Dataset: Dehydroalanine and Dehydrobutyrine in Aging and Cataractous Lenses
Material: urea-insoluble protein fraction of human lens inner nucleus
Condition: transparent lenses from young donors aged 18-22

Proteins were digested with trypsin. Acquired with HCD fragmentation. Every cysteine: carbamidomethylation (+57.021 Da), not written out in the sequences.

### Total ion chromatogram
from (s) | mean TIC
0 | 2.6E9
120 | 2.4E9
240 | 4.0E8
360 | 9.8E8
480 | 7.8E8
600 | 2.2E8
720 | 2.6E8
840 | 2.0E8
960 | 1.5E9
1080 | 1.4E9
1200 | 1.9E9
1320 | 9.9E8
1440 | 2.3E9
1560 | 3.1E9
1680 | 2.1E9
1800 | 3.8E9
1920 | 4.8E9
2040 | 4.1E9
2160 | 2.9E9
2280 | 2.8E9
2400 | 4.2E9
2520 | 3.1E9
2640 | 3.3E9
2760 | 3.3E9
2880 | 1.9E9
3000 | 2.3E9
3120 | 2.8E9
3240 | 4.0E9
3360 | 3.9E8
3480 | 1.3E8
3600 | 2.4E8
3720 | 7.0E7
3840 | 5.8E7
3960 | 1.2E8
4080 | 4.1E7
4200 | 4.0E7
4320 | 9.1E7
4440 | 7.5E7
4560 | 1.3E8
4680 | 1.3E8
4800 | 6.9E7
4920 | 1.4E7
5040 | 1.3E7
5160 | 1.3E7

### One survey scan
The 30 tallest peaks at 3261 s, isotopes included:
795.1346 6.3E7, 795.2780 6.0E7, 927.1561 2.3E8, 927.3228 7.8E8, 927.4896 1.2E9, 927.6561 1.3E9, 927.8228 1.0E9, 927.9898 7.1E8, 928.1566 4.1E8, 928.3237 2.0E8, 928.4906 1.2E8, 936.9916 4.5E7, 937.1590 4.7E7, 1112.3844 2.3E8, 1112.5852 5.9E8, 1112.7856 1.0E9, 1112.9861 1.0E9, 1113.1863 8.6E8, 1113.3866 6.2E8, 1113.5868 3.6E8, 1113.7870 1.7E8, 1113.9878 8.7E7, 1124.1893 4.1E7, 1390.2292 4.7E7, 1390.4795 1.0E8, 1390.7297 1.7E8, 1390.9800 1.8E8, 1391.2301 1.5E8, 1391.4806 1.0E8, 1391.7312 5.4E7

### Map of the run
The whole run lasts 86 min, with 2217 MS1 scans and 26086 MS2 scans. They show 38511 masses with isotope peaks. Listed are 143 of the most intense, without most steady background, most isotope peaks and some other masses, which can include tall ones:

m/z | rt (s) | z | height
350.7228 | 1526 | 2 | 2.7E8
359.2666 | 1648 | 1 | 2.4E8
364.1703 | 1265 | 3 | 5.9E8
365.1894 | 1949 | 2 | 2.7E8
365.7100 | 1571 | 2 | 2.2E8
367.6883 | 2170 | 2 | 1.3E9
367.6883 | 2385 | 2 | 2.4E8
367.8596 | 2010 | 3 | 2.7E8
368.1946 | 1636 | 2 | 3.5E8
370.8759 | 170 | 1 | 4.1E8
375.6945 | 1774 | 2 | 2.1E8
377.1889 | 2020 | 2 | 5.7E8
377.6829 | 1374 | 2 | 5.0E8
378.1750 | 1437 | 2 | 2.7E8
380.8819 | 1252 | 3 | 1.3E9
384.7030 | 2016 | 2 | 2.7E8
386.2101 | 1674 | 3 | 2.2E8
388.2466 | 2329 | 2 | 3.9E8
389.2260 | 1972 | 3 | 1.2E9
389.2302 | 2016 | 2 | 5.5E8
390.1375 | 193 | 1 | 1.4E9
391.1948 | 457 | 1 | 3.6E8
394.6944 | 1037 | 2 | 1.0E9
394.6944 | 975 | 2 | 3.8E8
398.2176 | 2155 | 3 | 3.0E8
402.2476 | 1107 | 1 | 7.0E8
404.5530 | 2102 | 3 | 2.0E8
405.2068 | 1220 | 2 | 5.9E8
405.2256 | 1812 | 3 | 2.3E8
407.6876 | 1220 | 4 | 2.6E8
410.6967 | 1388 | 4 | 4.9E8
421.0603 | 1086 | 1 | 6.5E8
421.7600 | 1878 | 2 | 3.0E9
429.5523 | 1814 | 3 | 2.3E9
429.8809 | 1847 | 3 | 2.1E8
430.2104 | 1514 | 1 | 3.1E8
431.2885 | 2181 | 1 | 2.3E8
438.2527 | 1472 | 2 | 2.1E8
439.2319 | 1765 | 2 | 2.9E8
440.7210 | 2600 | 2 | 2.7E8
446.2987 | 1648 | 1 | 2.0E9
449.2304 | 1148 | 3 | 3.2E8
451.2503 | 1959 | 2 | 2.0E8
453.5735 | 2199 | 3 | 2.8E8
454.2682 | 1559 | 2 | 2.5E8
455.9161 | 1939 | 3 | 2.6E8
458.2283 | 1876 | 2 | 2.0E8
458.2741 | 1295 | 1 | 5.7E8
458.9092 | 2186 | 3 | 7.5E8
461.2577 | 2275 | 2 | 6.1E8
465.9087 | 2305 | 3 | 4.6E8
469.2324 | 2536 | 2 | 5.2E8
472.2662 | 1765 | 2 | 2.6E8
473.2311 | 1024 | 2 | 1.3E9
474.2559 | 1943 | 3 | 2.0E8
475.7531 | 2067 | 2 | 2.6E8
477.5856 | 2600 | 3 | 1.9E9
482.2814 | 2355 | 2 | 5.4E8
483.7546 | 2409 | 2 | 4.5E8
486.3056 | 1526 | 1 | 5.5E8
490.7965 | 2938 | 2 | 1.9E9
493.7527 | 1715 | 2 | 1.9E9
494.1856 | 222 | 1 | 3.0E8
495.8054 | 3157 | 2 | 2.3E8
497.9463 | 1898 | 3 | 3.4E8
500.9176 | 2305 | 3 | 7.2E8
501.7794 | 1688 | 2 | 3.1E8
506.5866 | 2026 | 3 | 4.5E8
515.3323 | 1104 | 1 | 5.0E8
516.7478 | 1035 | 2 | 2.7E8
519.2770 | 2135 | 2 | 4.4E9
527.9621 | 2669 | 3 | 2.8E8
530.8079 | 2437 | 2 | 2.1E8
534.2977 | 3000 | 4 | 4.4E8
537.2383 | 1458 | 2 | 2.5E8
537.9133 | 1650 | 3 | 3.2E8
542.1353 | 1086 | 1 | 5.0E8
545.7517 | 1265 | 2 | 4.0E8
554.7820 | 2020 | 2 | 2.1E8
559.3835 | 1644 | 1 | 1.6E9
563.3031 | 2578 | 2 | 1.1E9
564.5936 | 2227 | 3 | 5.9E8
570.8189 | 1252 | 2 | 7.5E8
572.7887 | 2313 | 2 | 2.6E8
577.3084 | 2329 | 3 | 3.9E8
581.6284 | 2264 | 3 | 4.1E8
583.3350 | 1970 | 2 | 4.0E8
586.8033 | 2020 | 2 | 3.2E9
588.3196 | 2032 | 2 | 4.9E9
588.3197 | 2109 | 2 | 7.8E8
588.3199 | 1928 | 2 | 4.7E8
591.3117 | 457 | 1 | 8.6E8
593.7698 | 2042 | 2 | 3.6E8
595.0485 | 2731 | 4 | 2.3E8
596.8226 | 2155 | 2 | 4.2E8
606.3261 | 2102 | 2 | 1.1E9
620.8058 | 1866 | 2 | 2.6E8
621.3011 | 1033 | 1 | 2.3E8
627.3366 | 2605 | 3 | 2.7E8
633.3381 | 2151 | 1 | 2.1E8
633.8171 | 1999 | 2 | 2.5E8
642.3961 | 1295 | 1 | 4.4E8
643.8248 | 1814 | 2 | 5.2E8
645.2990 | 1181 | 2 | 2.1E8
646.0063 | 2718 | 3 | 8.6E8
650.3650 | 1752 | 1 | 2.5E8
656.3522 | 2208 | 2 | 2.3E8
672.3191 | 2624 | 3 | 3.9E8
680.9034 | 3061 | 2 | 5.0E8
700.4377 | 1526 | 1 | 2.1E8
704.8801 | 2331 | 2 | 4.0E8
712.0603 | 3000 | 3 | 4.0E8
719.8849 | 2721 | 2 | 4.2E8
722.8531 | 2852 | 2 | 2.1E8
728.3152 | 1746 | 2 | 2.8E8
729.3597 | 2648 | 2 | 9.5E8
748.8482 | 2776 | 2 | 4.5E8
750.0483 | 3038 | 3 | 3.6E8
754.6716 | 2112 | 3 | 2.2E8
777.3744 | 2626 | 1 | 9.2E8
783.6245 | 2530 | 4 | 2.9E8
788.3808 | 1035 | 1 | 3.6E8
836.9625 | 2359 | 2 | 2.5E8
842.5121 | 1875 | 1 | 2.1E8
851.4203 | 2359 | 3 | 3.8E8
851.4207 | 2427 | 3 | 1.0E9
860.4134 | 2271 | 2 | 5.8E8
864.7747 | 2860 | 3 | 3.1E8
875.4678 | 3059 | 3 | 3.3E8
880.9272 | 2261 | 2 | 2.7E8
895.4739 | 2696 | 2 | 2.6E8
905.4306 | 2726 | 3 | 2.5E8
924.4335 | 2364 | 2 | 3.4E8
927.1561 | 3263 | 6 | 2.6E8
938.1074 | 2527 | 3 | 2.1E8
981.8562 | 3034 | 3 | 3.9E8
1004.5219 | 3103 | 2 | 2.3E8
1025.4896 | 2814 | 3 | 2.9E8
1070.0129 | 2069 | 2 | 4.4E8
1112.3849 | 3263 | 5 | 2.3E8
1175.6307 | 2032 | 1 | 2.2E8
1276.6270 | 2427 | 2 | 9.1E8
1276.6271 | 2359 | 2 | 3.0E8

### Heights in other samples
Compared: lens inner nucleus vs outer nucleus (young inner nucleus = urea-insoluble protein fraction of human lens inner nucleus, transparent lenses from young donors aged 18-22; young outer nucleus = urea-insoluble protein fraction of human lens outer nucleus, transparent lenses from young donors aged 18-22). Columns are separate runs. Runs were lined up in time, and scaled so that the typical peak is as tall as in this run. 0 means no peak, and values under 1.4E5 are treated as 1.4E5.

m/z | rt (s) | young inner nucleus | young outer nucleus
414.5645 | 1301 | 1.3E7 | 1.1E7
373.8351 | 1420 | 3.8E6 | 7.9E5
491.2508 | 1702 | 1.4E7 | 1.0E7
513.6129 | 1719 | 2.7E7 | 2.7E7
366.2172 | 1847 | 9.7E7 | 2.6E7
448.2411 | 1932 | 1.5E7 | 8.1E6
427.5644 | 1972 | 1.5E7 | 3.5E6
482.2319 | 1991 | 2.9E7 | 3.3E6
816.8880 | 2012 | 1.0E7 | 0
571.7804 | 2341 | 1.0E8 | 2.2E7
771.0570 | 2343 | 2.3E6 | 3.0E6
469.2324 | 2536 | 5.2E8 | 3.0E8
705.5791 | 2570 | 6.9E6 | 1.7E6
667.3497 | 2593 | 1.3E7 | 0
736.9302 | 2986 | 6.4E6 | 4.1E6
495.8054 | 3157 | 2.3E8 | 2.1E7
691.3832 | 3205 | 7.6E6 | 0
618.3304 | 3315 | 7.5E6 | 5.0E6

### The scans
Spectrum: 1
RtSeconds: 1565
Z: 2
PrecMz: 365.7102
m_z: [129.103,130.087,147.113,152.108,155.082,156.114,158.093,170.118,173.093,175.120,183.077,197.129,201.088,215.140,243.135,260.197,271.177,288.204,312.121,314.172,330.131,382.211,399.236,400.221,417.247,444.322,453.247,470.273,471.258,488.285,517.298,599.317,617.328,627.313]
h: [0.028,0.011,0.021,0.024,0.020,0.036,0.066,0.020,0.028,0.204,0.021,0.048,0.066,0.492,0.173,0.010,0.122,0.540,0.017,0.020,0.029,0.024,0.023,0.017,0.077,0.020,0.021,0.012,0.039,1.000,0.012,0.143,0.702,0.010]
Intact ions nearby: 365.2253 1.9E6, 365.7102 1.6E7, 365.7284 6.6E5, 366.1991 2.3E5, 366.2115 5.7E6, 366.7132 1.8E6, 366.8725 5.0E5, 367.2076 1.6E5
Peak labels: 147.11: y1 | 417.25: y4 | 488.29: y5 | 617.33: y6 | 243.14: b2 | 314.17: b3 | 129.10: y1-H2O | 130.09: y1-NH3 | 399.24: y4-H2O | 400.22: y4-NH3 | 471.26: y5-NH3 | 599.32: y6-H2O | 215.14: a2 | 173.09: internal EA-CO | 183.08: internal EA-H2O | 201.09: internal EA
Top candidate: LEAGNVK (prob. 98%)

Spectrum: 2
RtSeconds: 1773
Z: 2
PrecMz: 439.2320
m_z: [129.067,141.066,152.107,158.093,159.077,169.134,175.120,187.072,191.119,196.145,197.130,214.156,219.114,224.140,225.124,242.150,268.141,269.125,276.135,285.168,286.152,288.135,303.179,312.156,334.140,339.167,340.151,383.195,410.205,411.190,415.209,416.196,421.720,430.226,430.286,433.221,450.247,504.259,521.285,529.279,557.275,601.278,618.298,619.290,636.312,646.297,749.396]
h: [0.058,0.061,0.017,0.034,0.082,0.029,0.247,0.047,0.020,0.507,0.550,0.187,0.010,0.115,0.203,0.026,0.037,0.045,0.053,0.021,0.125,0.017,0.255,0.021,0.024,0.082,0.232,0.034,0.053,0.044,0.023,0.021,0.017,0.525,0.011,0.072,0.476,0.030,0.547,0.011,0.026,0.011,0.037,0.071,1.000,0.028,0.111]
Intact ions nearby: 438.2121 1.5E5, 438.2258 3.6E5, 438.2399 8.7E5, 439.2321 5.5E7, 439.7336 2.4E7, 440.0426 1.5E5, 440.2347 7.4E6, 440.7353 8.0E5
Peak labels: 175.12: y1 | 303.18: y2 | 450.25: y3 | 521.29: y4 | 636.31: y5 | 749.40: y6 | 242.15: b2 | 158.09: y1-NH3 | 285.17: y2-H2O | 286.15: y2-NH3 | 433.22: y3-NH3 | 504.26: y4-NH3 | 618.30: y5-H2O | 619.29: y5-NH3 | 224.14: b2-H2O | 225.12: b2-NH3 | 339.17: b3-H2O | 340.15: b3-NH3 | 410.21: b4-H2O | 411.19: b4-NH3 | 557.28: b5-H2O | 214.16: a2 | 430.23: parent-H2O++ | 159.08: internal DA-CO | 187.07: internal DA | 191.12: internal AF-CO | 219.11: internal AF | 276.14: internal FQ | 334.14: internal DAF
Top candidate: QLDAFQR (prob. 99%)

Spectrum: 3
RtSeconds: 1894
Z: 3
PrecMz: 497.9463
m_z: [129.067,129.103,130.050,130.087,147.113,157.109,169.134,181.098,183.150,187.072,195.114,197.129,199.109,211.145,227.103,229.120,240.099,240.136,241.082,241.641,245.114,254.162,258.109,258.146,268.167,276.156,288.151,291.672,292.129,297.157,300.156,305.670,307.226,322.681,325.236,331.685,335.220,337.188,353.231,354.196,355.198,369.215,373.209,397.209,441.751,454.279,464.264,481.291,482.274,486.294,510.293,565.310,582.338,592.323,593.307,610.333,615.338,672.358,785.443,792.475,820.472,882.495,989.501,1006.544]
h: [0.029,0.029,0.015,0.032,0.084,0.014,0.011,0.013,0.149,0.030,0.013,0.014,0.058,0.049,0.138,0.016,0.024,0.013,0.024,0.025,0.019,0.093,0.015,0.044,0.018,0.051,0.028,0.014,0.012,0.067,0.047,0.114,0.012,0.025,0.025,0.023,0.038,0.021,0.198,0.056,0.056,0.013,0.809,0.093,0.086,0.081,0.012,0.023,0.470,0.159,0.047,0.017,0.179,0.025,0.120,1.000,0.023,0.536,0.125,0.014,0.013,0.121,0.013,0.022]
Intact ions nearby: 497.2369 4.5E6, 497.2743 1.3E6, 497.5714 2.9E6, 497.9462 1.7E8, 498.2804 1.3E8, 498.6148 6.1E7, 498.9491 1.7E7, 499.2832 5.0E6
Peak labels: 147.11: y1 | 276.16: y2 | 373.21: y3 | 486.29: y4 | 615.34: y5 | 672.36: y6 | 785.44: y7 | 882.50: y8 | 441.75: y8++ | 254.16: b2 | 353.23: b3 | 482.27: b4 | 241.64: b4++ | 610.33: b5 | 305.67: b5++ | 354.20: b6++ | 820.47: b7 | 1006.54: b9 | 129.10: y1-H2O | 130.09: y1-NH3 | 258.15: y2-H2O | 355.20: y3-H2O | 335.22: b3-H2O | 464.26: b4-H2O | 592.32: b5-H2O | 593.31: b5-NH3 | 297.16: b5-NH3++ | 989.50: b9-NH3 | 325.24: a3 | 454.28: a4 | 582.34: a5 | 792.48: a7 | 169.13: internal PV-CO | 183.15: internal PL-CO | 187.07: internal GE | 197.13: internal PV | 199.11: internal PE-CO | 211.15: internal PL | 227.10: internal PE | 229.12: internal VE | 240.10: internal EQ-H2O | 258.11: internal EQ | 268.17: internal PLG | 300.16: internal LGE | 397.21: internal PLGE | 510.29: internal PLGEI
Top candidate: RPVEQPLGEIPEK (prob. 99%)

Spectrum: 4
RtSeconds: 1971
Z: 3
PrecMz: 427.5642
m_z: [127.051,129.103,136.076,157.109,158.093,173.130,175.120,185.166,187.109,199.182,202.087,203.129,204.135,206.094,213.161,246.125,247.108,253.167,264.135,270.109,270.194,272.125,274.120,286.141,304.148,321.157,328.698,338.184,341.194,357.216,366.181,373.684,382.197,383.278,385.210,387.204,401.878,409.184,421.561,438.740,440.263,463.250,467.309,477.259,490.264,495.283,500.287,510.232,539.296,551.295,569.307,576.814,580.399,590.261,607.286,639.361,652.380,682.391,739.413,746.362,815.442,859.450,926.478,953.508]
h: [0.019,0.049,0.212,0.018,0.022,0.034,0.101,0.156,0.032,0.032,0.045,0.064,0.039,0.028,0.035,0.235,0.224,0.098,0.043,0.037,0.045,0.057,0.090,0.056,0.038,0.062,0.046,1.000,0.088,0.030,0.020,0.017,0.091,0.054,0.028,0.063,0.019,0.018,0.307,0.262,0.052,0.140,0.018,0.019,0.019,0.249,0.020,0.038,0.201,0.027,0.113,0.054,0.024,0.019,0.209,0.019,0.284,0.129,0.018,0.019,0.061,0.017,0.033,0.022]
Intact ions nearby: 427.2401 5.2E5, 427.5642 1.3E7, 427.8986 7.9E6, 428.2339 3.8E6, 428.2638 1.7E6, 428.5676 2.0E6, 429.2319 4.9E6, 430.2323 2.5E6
Peak labels: 175.12: y1 | 338.18: y2 | 510.23: y4 | 607.29: y5 | 304.15: y5++ | 382.20: y6++ | 438.74: y7++ | 495.28: y8++ | 576.81: y9++ | 157.11: y1-H2O | 158.09: y1-NH3 | 321.16: y2-NH3 | 247.11: y4-NH3++ | 590.26: y5-NH3 | 746.36: y6-NH3 | 373.68: y6-NH3++ | 859.45: y7-NH3 | 274.12: b2-H2O | 387.20: b3-H2O | 500.29: b4-H2O | 328.70: b5-H2O++ | 926.48: b8-NH3 | 463.25: b8-H2O++ | 264.14: a2 | 421.56: parent-H2O+++ | 270.11: internal PGD | 270.19: internal LR | 383.28: internal LLR | 136.08: imm(Y)
Top candidate: QYLLRPGDYR (prob. 99%)

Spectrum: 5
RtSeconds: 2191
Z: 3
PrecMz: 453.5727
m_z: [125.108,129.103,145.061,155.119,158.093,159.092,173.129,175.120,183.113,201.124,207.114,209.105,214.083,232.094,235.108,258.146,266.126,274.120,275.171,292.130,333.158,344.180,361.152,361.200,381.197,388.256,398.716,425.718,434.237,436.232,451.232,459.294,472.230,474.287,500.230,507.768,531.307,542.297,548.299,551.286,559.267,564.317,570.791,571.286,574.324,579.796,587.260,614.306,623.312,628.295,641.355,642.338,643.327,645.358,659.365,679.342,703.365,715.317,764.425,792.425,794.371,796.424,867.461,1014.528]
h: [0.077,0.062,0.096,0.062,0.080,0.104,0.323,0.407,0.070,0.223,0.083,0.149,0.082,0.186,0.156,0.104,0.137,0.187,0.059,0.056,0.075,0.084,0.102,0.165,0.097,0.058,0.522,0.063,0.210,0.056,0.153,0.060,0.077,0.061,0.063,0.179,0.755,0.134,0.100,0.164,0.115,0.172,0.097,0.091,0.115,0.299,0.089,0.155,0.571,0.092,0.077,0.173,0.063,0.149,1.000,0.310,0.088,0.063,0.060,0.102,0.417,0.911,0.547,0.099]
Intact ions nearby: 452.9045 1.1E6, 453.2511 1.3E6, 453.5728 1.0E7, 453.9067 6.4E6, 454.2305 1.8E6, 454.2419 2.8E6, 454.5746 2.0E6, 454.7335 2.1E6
Peak labels: 175.12: y1 | 361.20: y2 | 474.29: y3 | 531.31: y4 | 659.37: y5 | 796.42: y6 | 398.72: y6++ | 867.46: y7 | 434.24: y7++ | 1014.53: y8 | 507.77: y8++ | 551.29: y9++ | 579.80: y10++ | 623.31: y11++ | 201.12: b2 | 258.15: b3 | 158.09: y1-NH3 | 642.34: y5-NH3 | 425.72: y7-NH3++ | 570.79: y10-H2O++ | 571.29: y10-NH3++ | 614.31: y11-H2O++ | 183.11: b2-H2O | 173.13: a2 | 145.06: internal SG | 207.11: internal SF-CO | 209.11: internal AH | 214.08: internal SGS-H2O | 232.09: internal SGS | 235.11: internal SF | 266.13: internal HQ | 274.12: internal GSF-H2O | 292.13: internal GSF | 436.23: internal HQGL | 159.09: imm(W)
Top candidate: LSGSFAHQGLWR (prob. 99%)

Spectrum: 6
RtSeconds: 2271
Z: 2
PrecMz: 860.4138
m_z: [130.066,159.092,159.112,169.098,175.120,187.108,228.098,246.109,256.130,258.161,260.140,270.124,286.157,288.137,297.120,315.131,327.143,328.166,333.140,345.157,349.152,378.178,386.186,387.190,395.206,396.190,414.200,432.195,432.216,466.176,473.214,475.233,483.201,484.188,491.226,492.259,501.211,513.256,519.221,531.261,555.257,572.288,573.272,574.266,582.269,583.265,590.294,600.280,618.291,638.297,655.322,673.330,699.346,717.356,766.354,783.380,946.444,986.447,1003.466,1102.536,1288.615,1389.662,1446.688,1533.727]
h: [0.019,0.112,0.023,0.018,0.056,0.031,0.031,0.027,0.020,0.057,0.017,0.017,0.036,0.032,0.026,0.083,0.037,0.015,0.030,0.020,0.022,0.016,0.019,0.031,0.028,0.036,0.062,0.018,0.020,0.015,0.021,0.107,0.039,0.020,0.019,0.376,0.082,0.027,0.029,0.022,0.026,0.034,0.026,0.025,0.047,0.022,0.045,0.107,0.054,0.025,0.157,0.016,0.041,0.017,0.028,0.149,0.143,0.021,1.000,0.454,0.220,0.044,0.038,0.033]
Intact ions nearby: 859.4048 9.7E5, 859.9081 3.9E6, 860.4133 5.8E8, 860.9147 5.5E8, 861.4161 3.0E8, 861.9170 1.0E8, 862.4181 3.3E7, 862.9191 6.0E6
Peak labels: 175.12: y1 | 395.21: y3 | 492.26: y4 | 655.32: y5 | 783.38: y6 | 946.44: y7 | 1003.47: y8 | 1102.54: y9 | 1288.62: y10 | 1389.66: y11 | 1446.69: y12 | 1533.73: y13 | 187.11: b2 | 618.29: b6 | 717.36: b7 | 378.18: y3-NH3 | 475.23: y4-NH3 | 638.30: y5-NH3 | 766.35: y6-NH3 | 986.45: y8-NH3 | 169.10: b2-H2O | 256.13: b3-H2O | 414.20: b5-H2O | 600.28: b6-H2O | 699.35: b7-H2O | 159.11: a2 | 590.29: a6 | 228.10: internal SGT-H2O | 246.11: internal SGT | 258.16: internal WV-CO | 260.14: internal TW-CO | 270.12: internal TW-H2O | 286.16: internal WV | 288.14: internal TW | 333.14: internal SSGT | 345.16: internal GTW | 349.15: internal GYQ | 159.09: imm(W)
Top candidate: VSSGTWVGYQYPGYR (prob. 99%)

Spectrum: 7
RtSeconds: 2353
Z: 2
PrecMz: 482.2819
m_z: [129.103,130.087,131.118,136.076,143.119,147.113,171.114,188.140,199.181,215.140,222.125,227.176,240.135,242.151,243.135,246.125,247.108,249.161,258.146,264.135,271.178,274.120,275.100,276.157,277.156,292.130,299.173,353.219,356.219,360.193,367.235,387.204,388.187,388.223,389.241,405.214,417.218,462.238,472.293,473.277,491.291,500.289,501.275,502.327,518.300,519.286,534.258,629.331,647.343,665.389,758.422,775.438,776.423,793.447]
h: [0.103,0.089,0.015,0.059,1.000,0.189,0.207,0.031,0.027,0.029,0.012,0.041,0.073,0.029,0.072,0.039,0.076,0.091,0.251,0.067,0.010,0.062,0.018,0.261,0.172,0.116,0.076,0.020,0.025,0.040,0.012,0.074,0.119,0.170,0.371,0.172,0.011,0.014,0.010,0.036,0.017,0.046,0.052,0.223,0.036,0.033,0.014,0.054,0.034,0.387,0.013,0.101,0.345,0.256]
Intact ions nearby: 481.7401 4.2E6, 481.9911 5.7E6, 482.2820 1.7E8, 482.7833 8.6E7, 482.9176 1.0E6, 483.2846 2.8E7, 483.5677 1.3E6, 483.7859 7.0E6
Peak labels: 147.11: y1 | 276.16: y2 | 389.24: y3 | 502.33: y4 | 665.39: y5 | 793.45: y6 | 171.11: b2 | 299.17: b3 | 462.24: b4 | 129.10: y1-H2O | 130.09: y1-NH3 | 258.15: y2-H2O | 775.44: y6-H2O | 776.42: y6-NH3 | 388.22: y6-H2O++ | 143.12: a2 | 271.18: a3 | 473.28: parent-H2O++ | 199.18: internal LL-CO | 215.14: internal LE-CO | 227.18: internal LL | 242.15: internal LQ | 243.14: internal LE | 249.16: internal YL-CO | 264.14: internal QY-CO | 277.16: internal YL | 292.13: internal QY | 356.22: internal LLE | 405.21: internal LQY | 518.30: internal LQYL | 519.29: internal YLLE | 136.08: imm(Y)
Top candidate: GLQYLLEK (prob. 99%)

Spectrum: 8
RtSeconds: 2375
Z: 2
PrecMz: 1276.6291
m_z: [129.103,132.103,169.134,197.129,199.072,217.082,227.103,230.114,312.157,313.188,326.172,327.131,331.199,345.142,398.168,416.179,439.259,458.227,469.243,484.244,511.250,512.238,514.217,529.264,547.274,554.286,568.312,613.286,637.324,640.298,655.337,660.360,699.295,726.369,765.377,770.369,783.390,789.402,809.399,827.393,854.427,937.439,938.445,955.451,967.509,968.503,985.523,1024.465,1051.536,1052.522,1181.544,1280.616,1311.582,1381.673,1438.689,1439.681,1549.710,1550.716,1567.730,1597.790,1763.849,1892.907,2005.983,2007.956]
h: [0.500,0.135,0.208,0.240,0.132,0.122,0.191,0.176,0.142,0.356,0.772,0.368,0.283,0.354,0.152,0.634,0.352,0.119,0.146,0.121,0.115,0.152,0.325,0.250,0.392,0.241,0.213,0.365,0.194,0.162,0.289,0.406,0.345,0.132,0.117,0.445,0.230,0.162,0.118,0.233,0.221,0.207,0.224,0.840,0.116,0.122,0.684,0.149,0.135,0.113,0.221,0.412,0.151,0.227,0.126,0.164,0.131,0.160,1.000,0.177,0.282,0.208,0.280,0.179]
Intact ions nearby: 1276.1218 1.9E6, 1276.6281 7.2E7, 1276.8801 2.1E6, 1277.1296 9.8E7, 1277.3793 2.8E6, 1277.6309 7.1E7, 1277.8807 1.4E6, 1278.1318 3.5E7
Peak labels: 132.10: y1 | 331.20: y3 | 547.27: y5 | 660.36: y6 | 789.40: y7 | 985.52: y9 | 1597.79: y15 | 469.24: b5 | 568.31: b6 | 655.34: b7 | 770.37: b8 | 827.39: b9 | 955.45: b10 | 1181.54: b12 | 1280.62: b13 | 1381.67: b14 | 1438.69: b15 | 1567.73: b16 | 1763.85: b18 | 1892.91: b19 | 2005.98: b20 | 313.19: y3-H2O | 529.26: y5-H2O | 967.51: y9-H2O | 968.50: y9-NH3 | 937.44: b10-H2O | 1549.71: b16-H2O | 1550.72: b16-NH3 | 938.45: b19-NH3++ | 169.13: internal PV-CO | 197.13: internal PV | 199.07: internal N[Deamidated]T-H2O | 217.08: internal N[Deamidated]T | 227.10: internal PE | 230.11: internal TQ | 312.16: internal PDV | 326.17: internal PEV | 327.13: internal N[Deamidated]TQ-H2O | 345.14: internal N[Deamidated]TQ | 398.17: internal N[Deamidated]GQP | 416.18: internal N[Deamidated]TQA | 439.26: internal PVEL | 458.23: internal LN[Deamidated]TQ | 484.24: internal PEVTG | 514.22: internal PDVSN[Deamidated] | 554.29: internal PVELN[Deamidated] | 613.29: internal PEVTGE | 1439.68: b15 isotope
Top candidate: GAKPDVSN[Deamidated]GQPEVTGEPVELN[Deamidated]TQAL (prob. 98%)

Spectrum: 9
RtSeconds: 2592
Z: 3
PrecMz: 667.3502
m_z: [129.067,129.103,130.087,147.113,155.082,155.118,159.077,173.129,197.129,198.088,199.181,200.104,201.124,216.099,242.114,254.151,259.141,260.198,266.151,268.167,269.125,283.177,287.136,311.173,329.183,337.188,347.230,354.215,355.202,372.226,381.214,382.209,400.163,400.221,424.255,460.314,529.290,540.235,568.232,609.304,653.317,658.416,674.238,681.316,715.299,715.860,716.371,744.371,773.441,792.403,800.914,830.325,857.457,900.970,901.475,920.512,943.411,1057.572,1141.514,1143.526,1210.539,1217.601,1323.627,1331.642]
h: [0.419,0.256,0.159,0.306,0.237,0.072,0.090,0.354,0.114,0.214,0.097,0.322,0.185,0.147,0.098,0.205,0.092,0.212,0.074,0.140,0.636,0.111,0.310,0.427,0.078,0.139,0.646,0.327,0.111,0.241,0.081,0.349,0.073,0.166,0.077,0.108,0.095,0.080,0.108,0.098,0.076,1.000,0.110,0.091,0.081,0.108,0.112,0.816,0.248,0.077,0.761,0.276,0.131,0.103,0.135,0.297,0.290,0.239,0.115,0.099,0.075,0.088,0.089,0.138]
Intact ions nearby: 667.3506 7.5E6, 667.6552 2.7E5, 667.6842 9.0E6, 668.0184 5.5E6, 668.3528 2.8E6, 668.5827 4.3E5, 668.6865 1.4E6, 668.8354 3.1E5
Peak labels: 147.11: y1 | 260.20: y2 | 347.23: y3 | 460.31: y4 | 658.42: y6 | 773.44: y7 | 920.51: y8 | 1057.57: y9 | 529.29: y9++ | 1217.60: y10 | 609.30: y10++ | 1331.64: y11 | 715.86: y12++ | 744.37: y13++ | 800.91: y14++ | 857.46: y15++ | 900.97: y16++ | 129.07: b2 | 200.10: b3 | 287.14: b4 | 400.22: b5 | 129.10: y1-H2O | 130.09: y1-NH3 | 792.40: y14-NH3++ | 269.13: b4-H2O | 382.21: b5-H2O | 259.14: a4 | 372.23: a5 | 159.08: internal AS | 173.13: internal SI-CO | 198.09: internal GAS-H2O | 201.12: internal SI | 216.10: internal GAS | 329.18: internal GASI | 400.16: internal HFD | 901.48: y16++ isotope
Top candidate: AGASIIGVNCHFDPTISLK (prob. 99%)

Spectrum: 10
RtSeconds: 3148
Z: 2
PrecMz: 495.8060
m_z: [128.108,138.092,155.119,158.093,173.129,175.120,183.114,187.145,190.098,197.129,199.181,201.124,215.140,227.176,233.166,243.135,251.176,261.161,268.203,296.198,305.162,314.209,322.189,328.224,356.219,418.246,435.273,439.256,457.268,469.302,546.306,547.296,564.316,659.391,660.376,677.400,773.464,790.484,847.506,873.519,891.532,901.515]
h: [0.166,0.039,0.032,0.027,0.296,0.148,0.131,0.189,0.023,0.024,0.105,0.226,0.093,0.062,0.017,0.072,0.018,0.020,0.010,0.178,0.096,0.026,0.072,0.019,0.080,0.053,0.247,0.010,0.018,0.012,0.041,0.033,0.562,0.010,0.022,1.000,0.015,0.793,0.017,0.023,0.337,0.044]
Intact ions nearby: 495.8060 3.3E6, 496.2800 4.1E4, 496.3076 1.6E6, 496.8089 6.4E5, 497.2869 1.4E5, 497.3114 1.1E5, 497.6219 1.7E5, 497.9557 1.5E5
Peak labels: 175.12: y1 | 322.19: y2 | 435.27: y3 | 564.32: y4 | 677.40: y5 | 790.48: y6 | 891.53: y7 | 201.12: b2 | 314.21: b3 | 158.09: y1-NH3 | 305.16: y2-NH3 | 418.25: y3-NH3 | 546.31: y4-H2O | 659.39: y5-H2O | 660.38: y5-NH3 | 773.46: y6-NH3 | 873.52: y7-H2O | 183.11: b2-H2O | 296.20: b3-H2O | 173.13: a2 | 187.15: internal TI-CO | 197.13: internal TI-H2O | 199.18: internal IL-CO | 215.14: internal TI | 227.18: internal IL | 233.17: internal LF-CO | 243.14: internal LE | 261.16: internal LF | 328.22: internal TIL | 356.22: internal ILE | 457.27: internal TILE | 469.30: internal ILEL
Top candidate: VTILELFR (prob. 99%)

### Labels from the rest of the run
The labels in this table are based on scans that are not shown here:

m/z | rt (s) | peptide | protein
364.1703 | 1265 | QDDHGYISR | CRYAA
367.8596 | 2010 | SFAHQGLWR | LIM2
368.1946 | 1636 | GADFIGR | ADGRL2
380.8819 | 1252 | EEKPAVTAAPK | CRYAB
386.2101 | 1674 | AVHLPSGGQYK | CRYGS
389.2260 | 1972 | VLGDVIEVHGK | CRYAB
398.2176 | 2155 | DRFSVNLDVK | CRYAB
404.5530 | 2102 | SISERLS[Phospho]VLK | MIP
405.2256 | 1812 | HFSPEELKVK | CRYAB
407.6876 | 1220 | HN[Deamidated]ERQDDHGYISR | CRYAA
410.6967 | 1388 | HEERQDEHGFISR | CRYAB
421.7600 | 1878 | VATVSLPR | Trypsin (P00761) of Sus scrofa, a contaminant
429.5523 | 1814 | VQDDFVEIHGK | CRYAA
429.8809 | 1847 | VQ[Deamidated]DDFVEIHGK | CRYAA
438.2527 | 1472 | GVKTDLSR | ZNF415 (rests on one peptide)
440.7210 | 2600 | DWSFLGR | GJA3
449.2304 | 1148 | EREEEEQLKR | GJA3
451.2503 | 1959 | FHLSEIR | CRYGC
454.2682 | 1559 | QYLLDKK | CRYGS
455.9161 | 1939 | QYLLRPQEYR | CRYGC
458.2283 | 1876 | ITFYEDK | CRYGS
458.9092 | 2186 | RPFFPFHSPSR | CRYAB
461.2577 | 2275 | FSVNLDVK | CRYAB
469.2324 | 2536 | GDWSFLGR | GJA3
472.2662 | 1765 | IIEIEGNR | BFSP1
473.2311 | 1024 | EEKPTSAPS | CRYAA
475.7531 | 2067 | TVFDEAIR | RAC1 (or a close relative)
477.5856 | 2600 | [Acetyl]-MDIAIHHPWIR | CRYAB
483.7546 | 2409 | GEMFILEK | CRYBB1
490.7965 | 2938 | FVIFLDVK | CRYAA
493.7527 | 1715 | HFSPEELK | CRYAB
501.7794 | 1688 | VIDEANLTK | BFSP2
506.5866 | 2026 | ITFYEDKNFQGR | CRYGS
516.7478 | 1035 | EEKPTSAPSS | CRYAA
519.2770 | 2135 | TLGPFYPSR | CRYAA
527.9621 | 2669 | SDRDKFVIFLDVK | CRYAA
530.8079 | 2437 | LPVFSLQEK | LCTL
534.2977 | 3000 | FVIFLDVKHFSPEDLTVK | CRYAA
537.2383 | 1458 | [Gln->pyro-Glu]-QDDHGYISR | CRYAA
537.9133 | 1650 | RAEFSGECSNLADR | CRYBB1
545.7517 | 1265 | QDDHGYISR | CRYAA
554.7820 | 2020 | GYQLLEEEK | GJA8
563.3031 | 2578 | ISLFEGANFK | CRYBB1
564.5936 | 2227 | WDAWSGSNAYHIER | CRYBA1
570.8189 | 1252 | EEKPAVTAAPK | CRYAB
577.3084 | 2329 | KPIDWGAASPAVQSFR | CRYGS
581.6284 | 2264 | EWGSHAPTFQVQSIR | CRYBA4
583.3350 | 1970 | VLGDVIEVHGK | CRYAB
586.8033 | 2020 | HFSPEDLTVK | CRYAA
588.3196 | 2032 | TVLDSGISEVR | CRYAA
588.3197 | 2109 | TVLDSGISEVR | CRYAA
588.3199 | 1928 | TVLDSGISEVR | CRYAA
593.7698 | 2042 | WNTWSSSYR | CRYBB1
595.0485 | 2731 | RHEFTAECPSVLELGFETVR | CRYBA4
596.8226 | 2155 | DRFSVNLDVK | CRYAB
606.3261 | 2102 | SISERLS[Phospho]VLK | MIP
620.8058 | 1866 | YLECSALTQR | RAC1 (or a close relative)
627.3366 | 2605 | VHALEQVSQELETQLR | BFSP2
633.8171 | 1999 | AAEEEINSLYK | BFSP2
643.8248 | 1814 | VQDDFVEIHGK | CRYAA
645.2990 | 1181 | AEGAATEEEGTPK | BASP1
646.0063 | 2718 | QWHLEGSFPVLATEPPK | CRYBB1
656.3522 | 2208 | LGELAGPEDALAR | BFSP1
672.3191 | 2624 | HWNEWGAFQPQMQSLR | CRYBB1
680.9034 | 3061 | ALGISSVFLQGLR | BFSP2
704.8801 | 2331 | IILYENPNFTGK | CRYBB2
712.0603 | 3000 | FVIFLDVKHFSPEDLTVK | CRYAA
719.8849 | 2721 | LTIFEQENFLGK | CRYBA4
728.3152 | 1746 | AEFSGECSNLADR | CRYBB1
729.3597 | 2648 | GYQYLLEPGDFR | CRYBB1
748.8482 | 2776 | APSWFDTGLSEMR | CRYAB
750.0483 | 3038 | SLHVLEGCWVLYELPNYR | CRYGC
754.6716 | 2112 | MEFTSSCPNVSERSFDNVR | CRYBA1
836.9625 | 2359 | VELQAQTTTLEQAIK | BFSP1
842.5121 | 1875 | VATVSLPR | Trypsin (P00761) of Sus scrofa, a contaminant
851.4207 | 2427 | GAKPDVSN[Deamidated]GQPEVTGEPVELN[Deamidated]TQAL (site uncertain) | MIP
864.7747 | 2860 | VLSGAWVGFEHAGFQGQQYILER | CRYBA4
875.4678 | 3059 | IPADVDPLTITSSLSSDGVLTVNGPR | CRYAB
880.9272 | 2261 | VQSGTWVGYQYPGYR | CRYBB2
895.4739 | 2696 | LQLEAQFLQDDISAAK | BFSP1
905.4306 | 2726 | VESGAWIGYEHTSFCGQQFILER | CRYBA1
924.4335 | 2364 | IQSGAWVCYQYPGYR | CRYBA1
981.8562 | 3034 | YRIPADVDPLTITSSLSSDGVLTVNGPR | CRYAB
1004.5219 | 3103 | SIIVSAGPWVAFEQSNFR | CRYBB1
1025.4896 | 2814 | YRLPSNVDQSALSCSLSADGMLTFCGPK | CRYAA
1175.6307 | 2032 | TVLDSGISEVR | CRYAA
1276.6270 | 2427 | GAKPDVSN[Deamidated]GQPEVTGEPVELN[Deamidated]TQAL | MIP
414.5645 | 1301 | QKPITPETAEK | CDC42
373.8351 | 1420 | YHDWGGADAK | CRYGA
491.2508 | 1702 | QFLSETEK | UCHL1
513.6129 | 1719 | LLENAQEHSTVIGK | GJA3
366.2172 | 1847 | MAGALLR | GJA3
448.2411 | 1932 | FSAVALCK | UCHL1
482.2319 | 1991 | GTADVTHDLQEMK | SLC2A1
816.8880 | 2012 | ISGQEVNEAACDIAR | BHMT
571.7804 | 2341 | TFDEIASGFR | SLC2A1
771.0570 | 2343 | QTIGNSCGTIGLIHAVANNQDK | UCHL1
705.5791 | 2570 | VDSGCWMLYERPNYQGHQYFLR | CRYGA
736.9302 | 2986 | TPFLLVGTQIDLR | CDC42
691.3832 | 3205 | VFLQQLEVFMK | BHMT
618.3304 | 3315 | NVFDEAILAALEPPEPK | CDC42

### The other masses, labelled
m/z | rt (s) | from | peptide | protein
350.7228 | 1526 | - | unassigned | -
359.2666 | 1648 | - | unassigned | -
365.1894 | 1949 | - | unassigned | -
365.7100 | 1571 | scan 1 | LEAGNVK | FBN1
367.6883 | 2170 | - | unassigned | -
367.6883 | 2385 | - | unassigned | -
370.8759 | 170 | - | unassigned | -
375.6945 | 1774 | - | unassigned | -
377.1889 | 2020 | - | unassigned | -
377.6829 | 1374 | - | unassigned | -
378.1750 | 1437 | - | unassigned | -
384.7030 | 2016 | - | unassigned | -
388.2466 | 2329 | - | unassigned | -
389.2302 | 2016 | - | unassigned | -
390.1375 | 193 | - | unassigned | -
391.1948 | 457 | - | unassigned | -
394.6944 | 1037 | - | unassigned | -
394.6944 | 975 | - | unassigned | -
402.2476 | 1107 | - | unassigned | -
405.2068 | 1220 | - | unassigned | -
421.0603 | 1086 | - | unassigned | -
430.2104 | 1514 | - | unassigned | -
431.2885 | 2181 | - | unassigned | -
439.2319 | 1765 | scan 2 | QLDAFQR | BFSP1
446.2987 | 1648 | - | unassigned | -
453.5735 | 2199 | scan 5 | LSGSFAHQGLWR | LIM2
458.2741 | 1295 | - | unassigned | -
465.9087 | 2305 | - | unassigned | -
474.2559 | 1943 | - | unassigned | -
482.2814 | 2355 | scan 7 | GLQYLLEK | CRYBB2
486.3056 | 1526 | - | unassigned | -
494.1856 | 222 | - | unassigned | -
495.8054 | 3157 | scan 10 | VTILELFR | SLC2A1
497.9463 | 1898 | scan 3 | RPVEQPLGEIPEK | GJA8
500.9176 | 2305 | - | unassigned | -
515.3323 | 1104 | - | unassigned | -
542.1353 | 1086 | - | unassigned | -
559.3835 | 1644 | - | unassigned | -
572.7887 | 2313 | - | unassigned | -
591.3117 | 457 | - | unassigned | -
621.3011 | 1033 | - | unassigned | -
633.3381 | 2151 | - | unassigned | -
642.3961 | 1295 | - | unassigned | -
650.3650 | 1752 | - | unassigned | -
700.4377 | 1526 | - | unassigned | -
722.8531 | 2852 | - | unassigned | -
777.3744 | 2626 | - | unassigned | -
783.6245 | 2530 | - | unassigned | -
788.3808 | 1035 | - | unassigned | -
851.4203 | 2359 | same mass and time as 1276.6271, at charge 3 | GAKPDVSN[Deamidated]GQPEVTGEPVELN[Deamidated]TQAL | MIP
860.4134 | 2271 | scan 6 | VSSGTWVGYQYPGYR | CRYBB1
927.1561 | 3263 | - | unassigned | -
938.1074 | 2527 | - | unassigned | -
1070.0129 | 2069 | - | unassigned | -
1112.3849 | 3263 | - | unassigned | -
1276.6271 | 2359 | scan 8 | GAKPDVSN[Deamidated]GQPEVTGEPVELN[Deamidated]TQAL | MIP
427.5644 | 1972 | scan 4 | QYLLRPGDYR | CRYGA
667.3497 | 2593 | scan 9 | AGASIIGVNCHFDPTISLK | BHMT

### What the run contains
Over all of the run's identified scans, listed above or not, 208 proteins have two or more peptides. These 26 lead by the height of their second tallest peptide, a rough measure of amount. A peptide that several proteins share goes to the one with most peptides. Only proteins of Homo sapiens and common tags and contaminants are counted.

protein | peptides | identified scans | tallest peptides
Alpha-crystallin A chain (CRYAA, P02489) | 74 | 921 | 4.9E9 4.4E9 3.2E9
Alpha-crystallin B chain (CRYAB, P02511) | 71 | 1061 | 1.9E9 1.9E9 1.3E9
Beta-crystallin B1 (CRYBB1, P53674) | 47 | 318 | 1.6E9 1.1E9 9.5E8
Lens fiber major intrinsic protein (MIP, P30301) | 12 | 120 | 1.1E9 1.0E9 1.6E8
Beta-crystallin A3 (CRYBA1, P05813) | 27 | 170 | 6.8E8 5.9E8 4.5E8
Beta-crystallin A4 (CRYBA4, P53673) | 20 | 131 | 4.2E8 4.1E8 3.1E8
Beta-crystallin B2 (CRYBB2, P43320) | 31 | 134 | 5.4E8 4.0E8 2.7E8
Gamma-crystallin S (CRYGS, P22914) | 26 | 139 | 4.5E8 3.9E8 2.5E8
Gap junction alpha-3 protein (GJA3, Q9Y6H8) | 18 | 66 | 5.2E8 3.2E8 2.7E8
Phakinin (BFSP2, Q13515) | 51 | 214 | 5.0E8 3.1E8 2.7E8
Lens fiber membrane intrinsic protein (LIM2, P55344) | 11 | 42 | 2.8E8 2.7E8 3.9E7
Filensin (BFSP1, Q12934) | 64 | 306 | 2.9E8 2.6E8 2.6E8
Gamma-crystallin C (CRYGC, P07315) | 18 | 87 | 3.6E8 2.6E8 2.0E8
Ras-related C3 botulinum toxin substrate 1 (RAC1, P63000) | 11 | 52 | 2.6E8 2.6E8 1.8E8
Gap junction alpha-8 protein (GJA8, P48165) | 50 | 135 | 3.4E8 2.1E8 1.5E8
Lactase-like protein (LCTL, Q6UWM7) | 39 | 162 | 2.1E8 1.7E8 1.5E8
Brain acid soluble protein 1 (BASP1, P80723) | 41 | 252 | 2.1E8 1.6E8 1.3E8
Aldehyde dehydrogenase 1A1 (ALDH1A1, P00352) | 43 | 129 | 1.6E8 1.2E8 1.1E8
Solute carrier family 2, facilitated glucose transporter member 1 (SLC2A1, P11166) | 15 | 52 | 2.3E8 1.0E8 9.7E7
Gamma-crystallin D (CRYGD, P07320) | 14 | 54 | 1.8E8 9.7E7 6.9E7
Keratin, type II cytoskeletal 1 (KRT1, P04264), a common contaminant | 44 | 102 | 1.2E8 9.6E7 9.5E7
Actin, cytoplasmic 2 (ACTG1, P63261) | 24 | 44 | 9.3E7 7.5E7 6.5E7
Peroxiredoxin-6 (PRDX6, P30041) | 23 | 111 | 1.2E8 7.4E7 5.6E7
Carbonic anhydrase 14 (CA14, Q9ULX7) | 15 | 37 | 8.7E7 6.8E7 4.4E7
Carbonyl reductase [NADPH] 1 (CBR1, P16152) | 22 | 54 | 7.1E7 6.7E7 4.1E7
Keratin, type I cytoskeletal 9 (KRT9, P35527), a common contaminant | 30 | 67 | 6.1E7 5.5E7 4.5E7

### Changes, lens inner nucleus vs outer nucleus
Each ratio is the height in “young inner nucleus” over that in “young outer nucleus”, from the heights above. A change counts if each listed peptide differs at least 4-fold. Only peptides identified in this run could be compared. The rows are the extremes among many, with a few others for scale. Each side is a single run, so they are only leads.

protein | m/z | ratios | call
Betaine--homocysteine S-methyltransferase 1 (BHMT, Q93088) | 667.3497, 816.8880, 691.3832 | over 93, over 71, over 54 | higher in young inner nucleus, not detected in young outer nucleus
Solute carrier family 2, facilitated glucose transporter member 1 (SLC2A1, P11166) | 495.8054, 571.7804, 482.2319 | 11, 4.5, 8.8 | higher in young inner nucleus
Gamma-crystallin A (CRYGA, P11844) | 427.5644, 705.5791, 373.8351 | 4.3, 4.1, 4.8 | higher in young inner nucleus
Gap junction alpha-3 protein (GJA3, Q9Y6H8) | 469.2324, 366.2172, 513.6129 | 1.7, 3.7, 1 | no clear change
Cell division control protein 42 homolog (CDC42, P60953) | 414.5645, 618.3304, 736.9302 | 1.2, 1.5, 1.6 | no clear change
Ubiquitin carboxyl-terminal hydrolase isozyme L1 (UCHL1, P09936) | 448.2411, 491.2508, 771.0570 | 1.9, 1.4, 0.77 | no clear change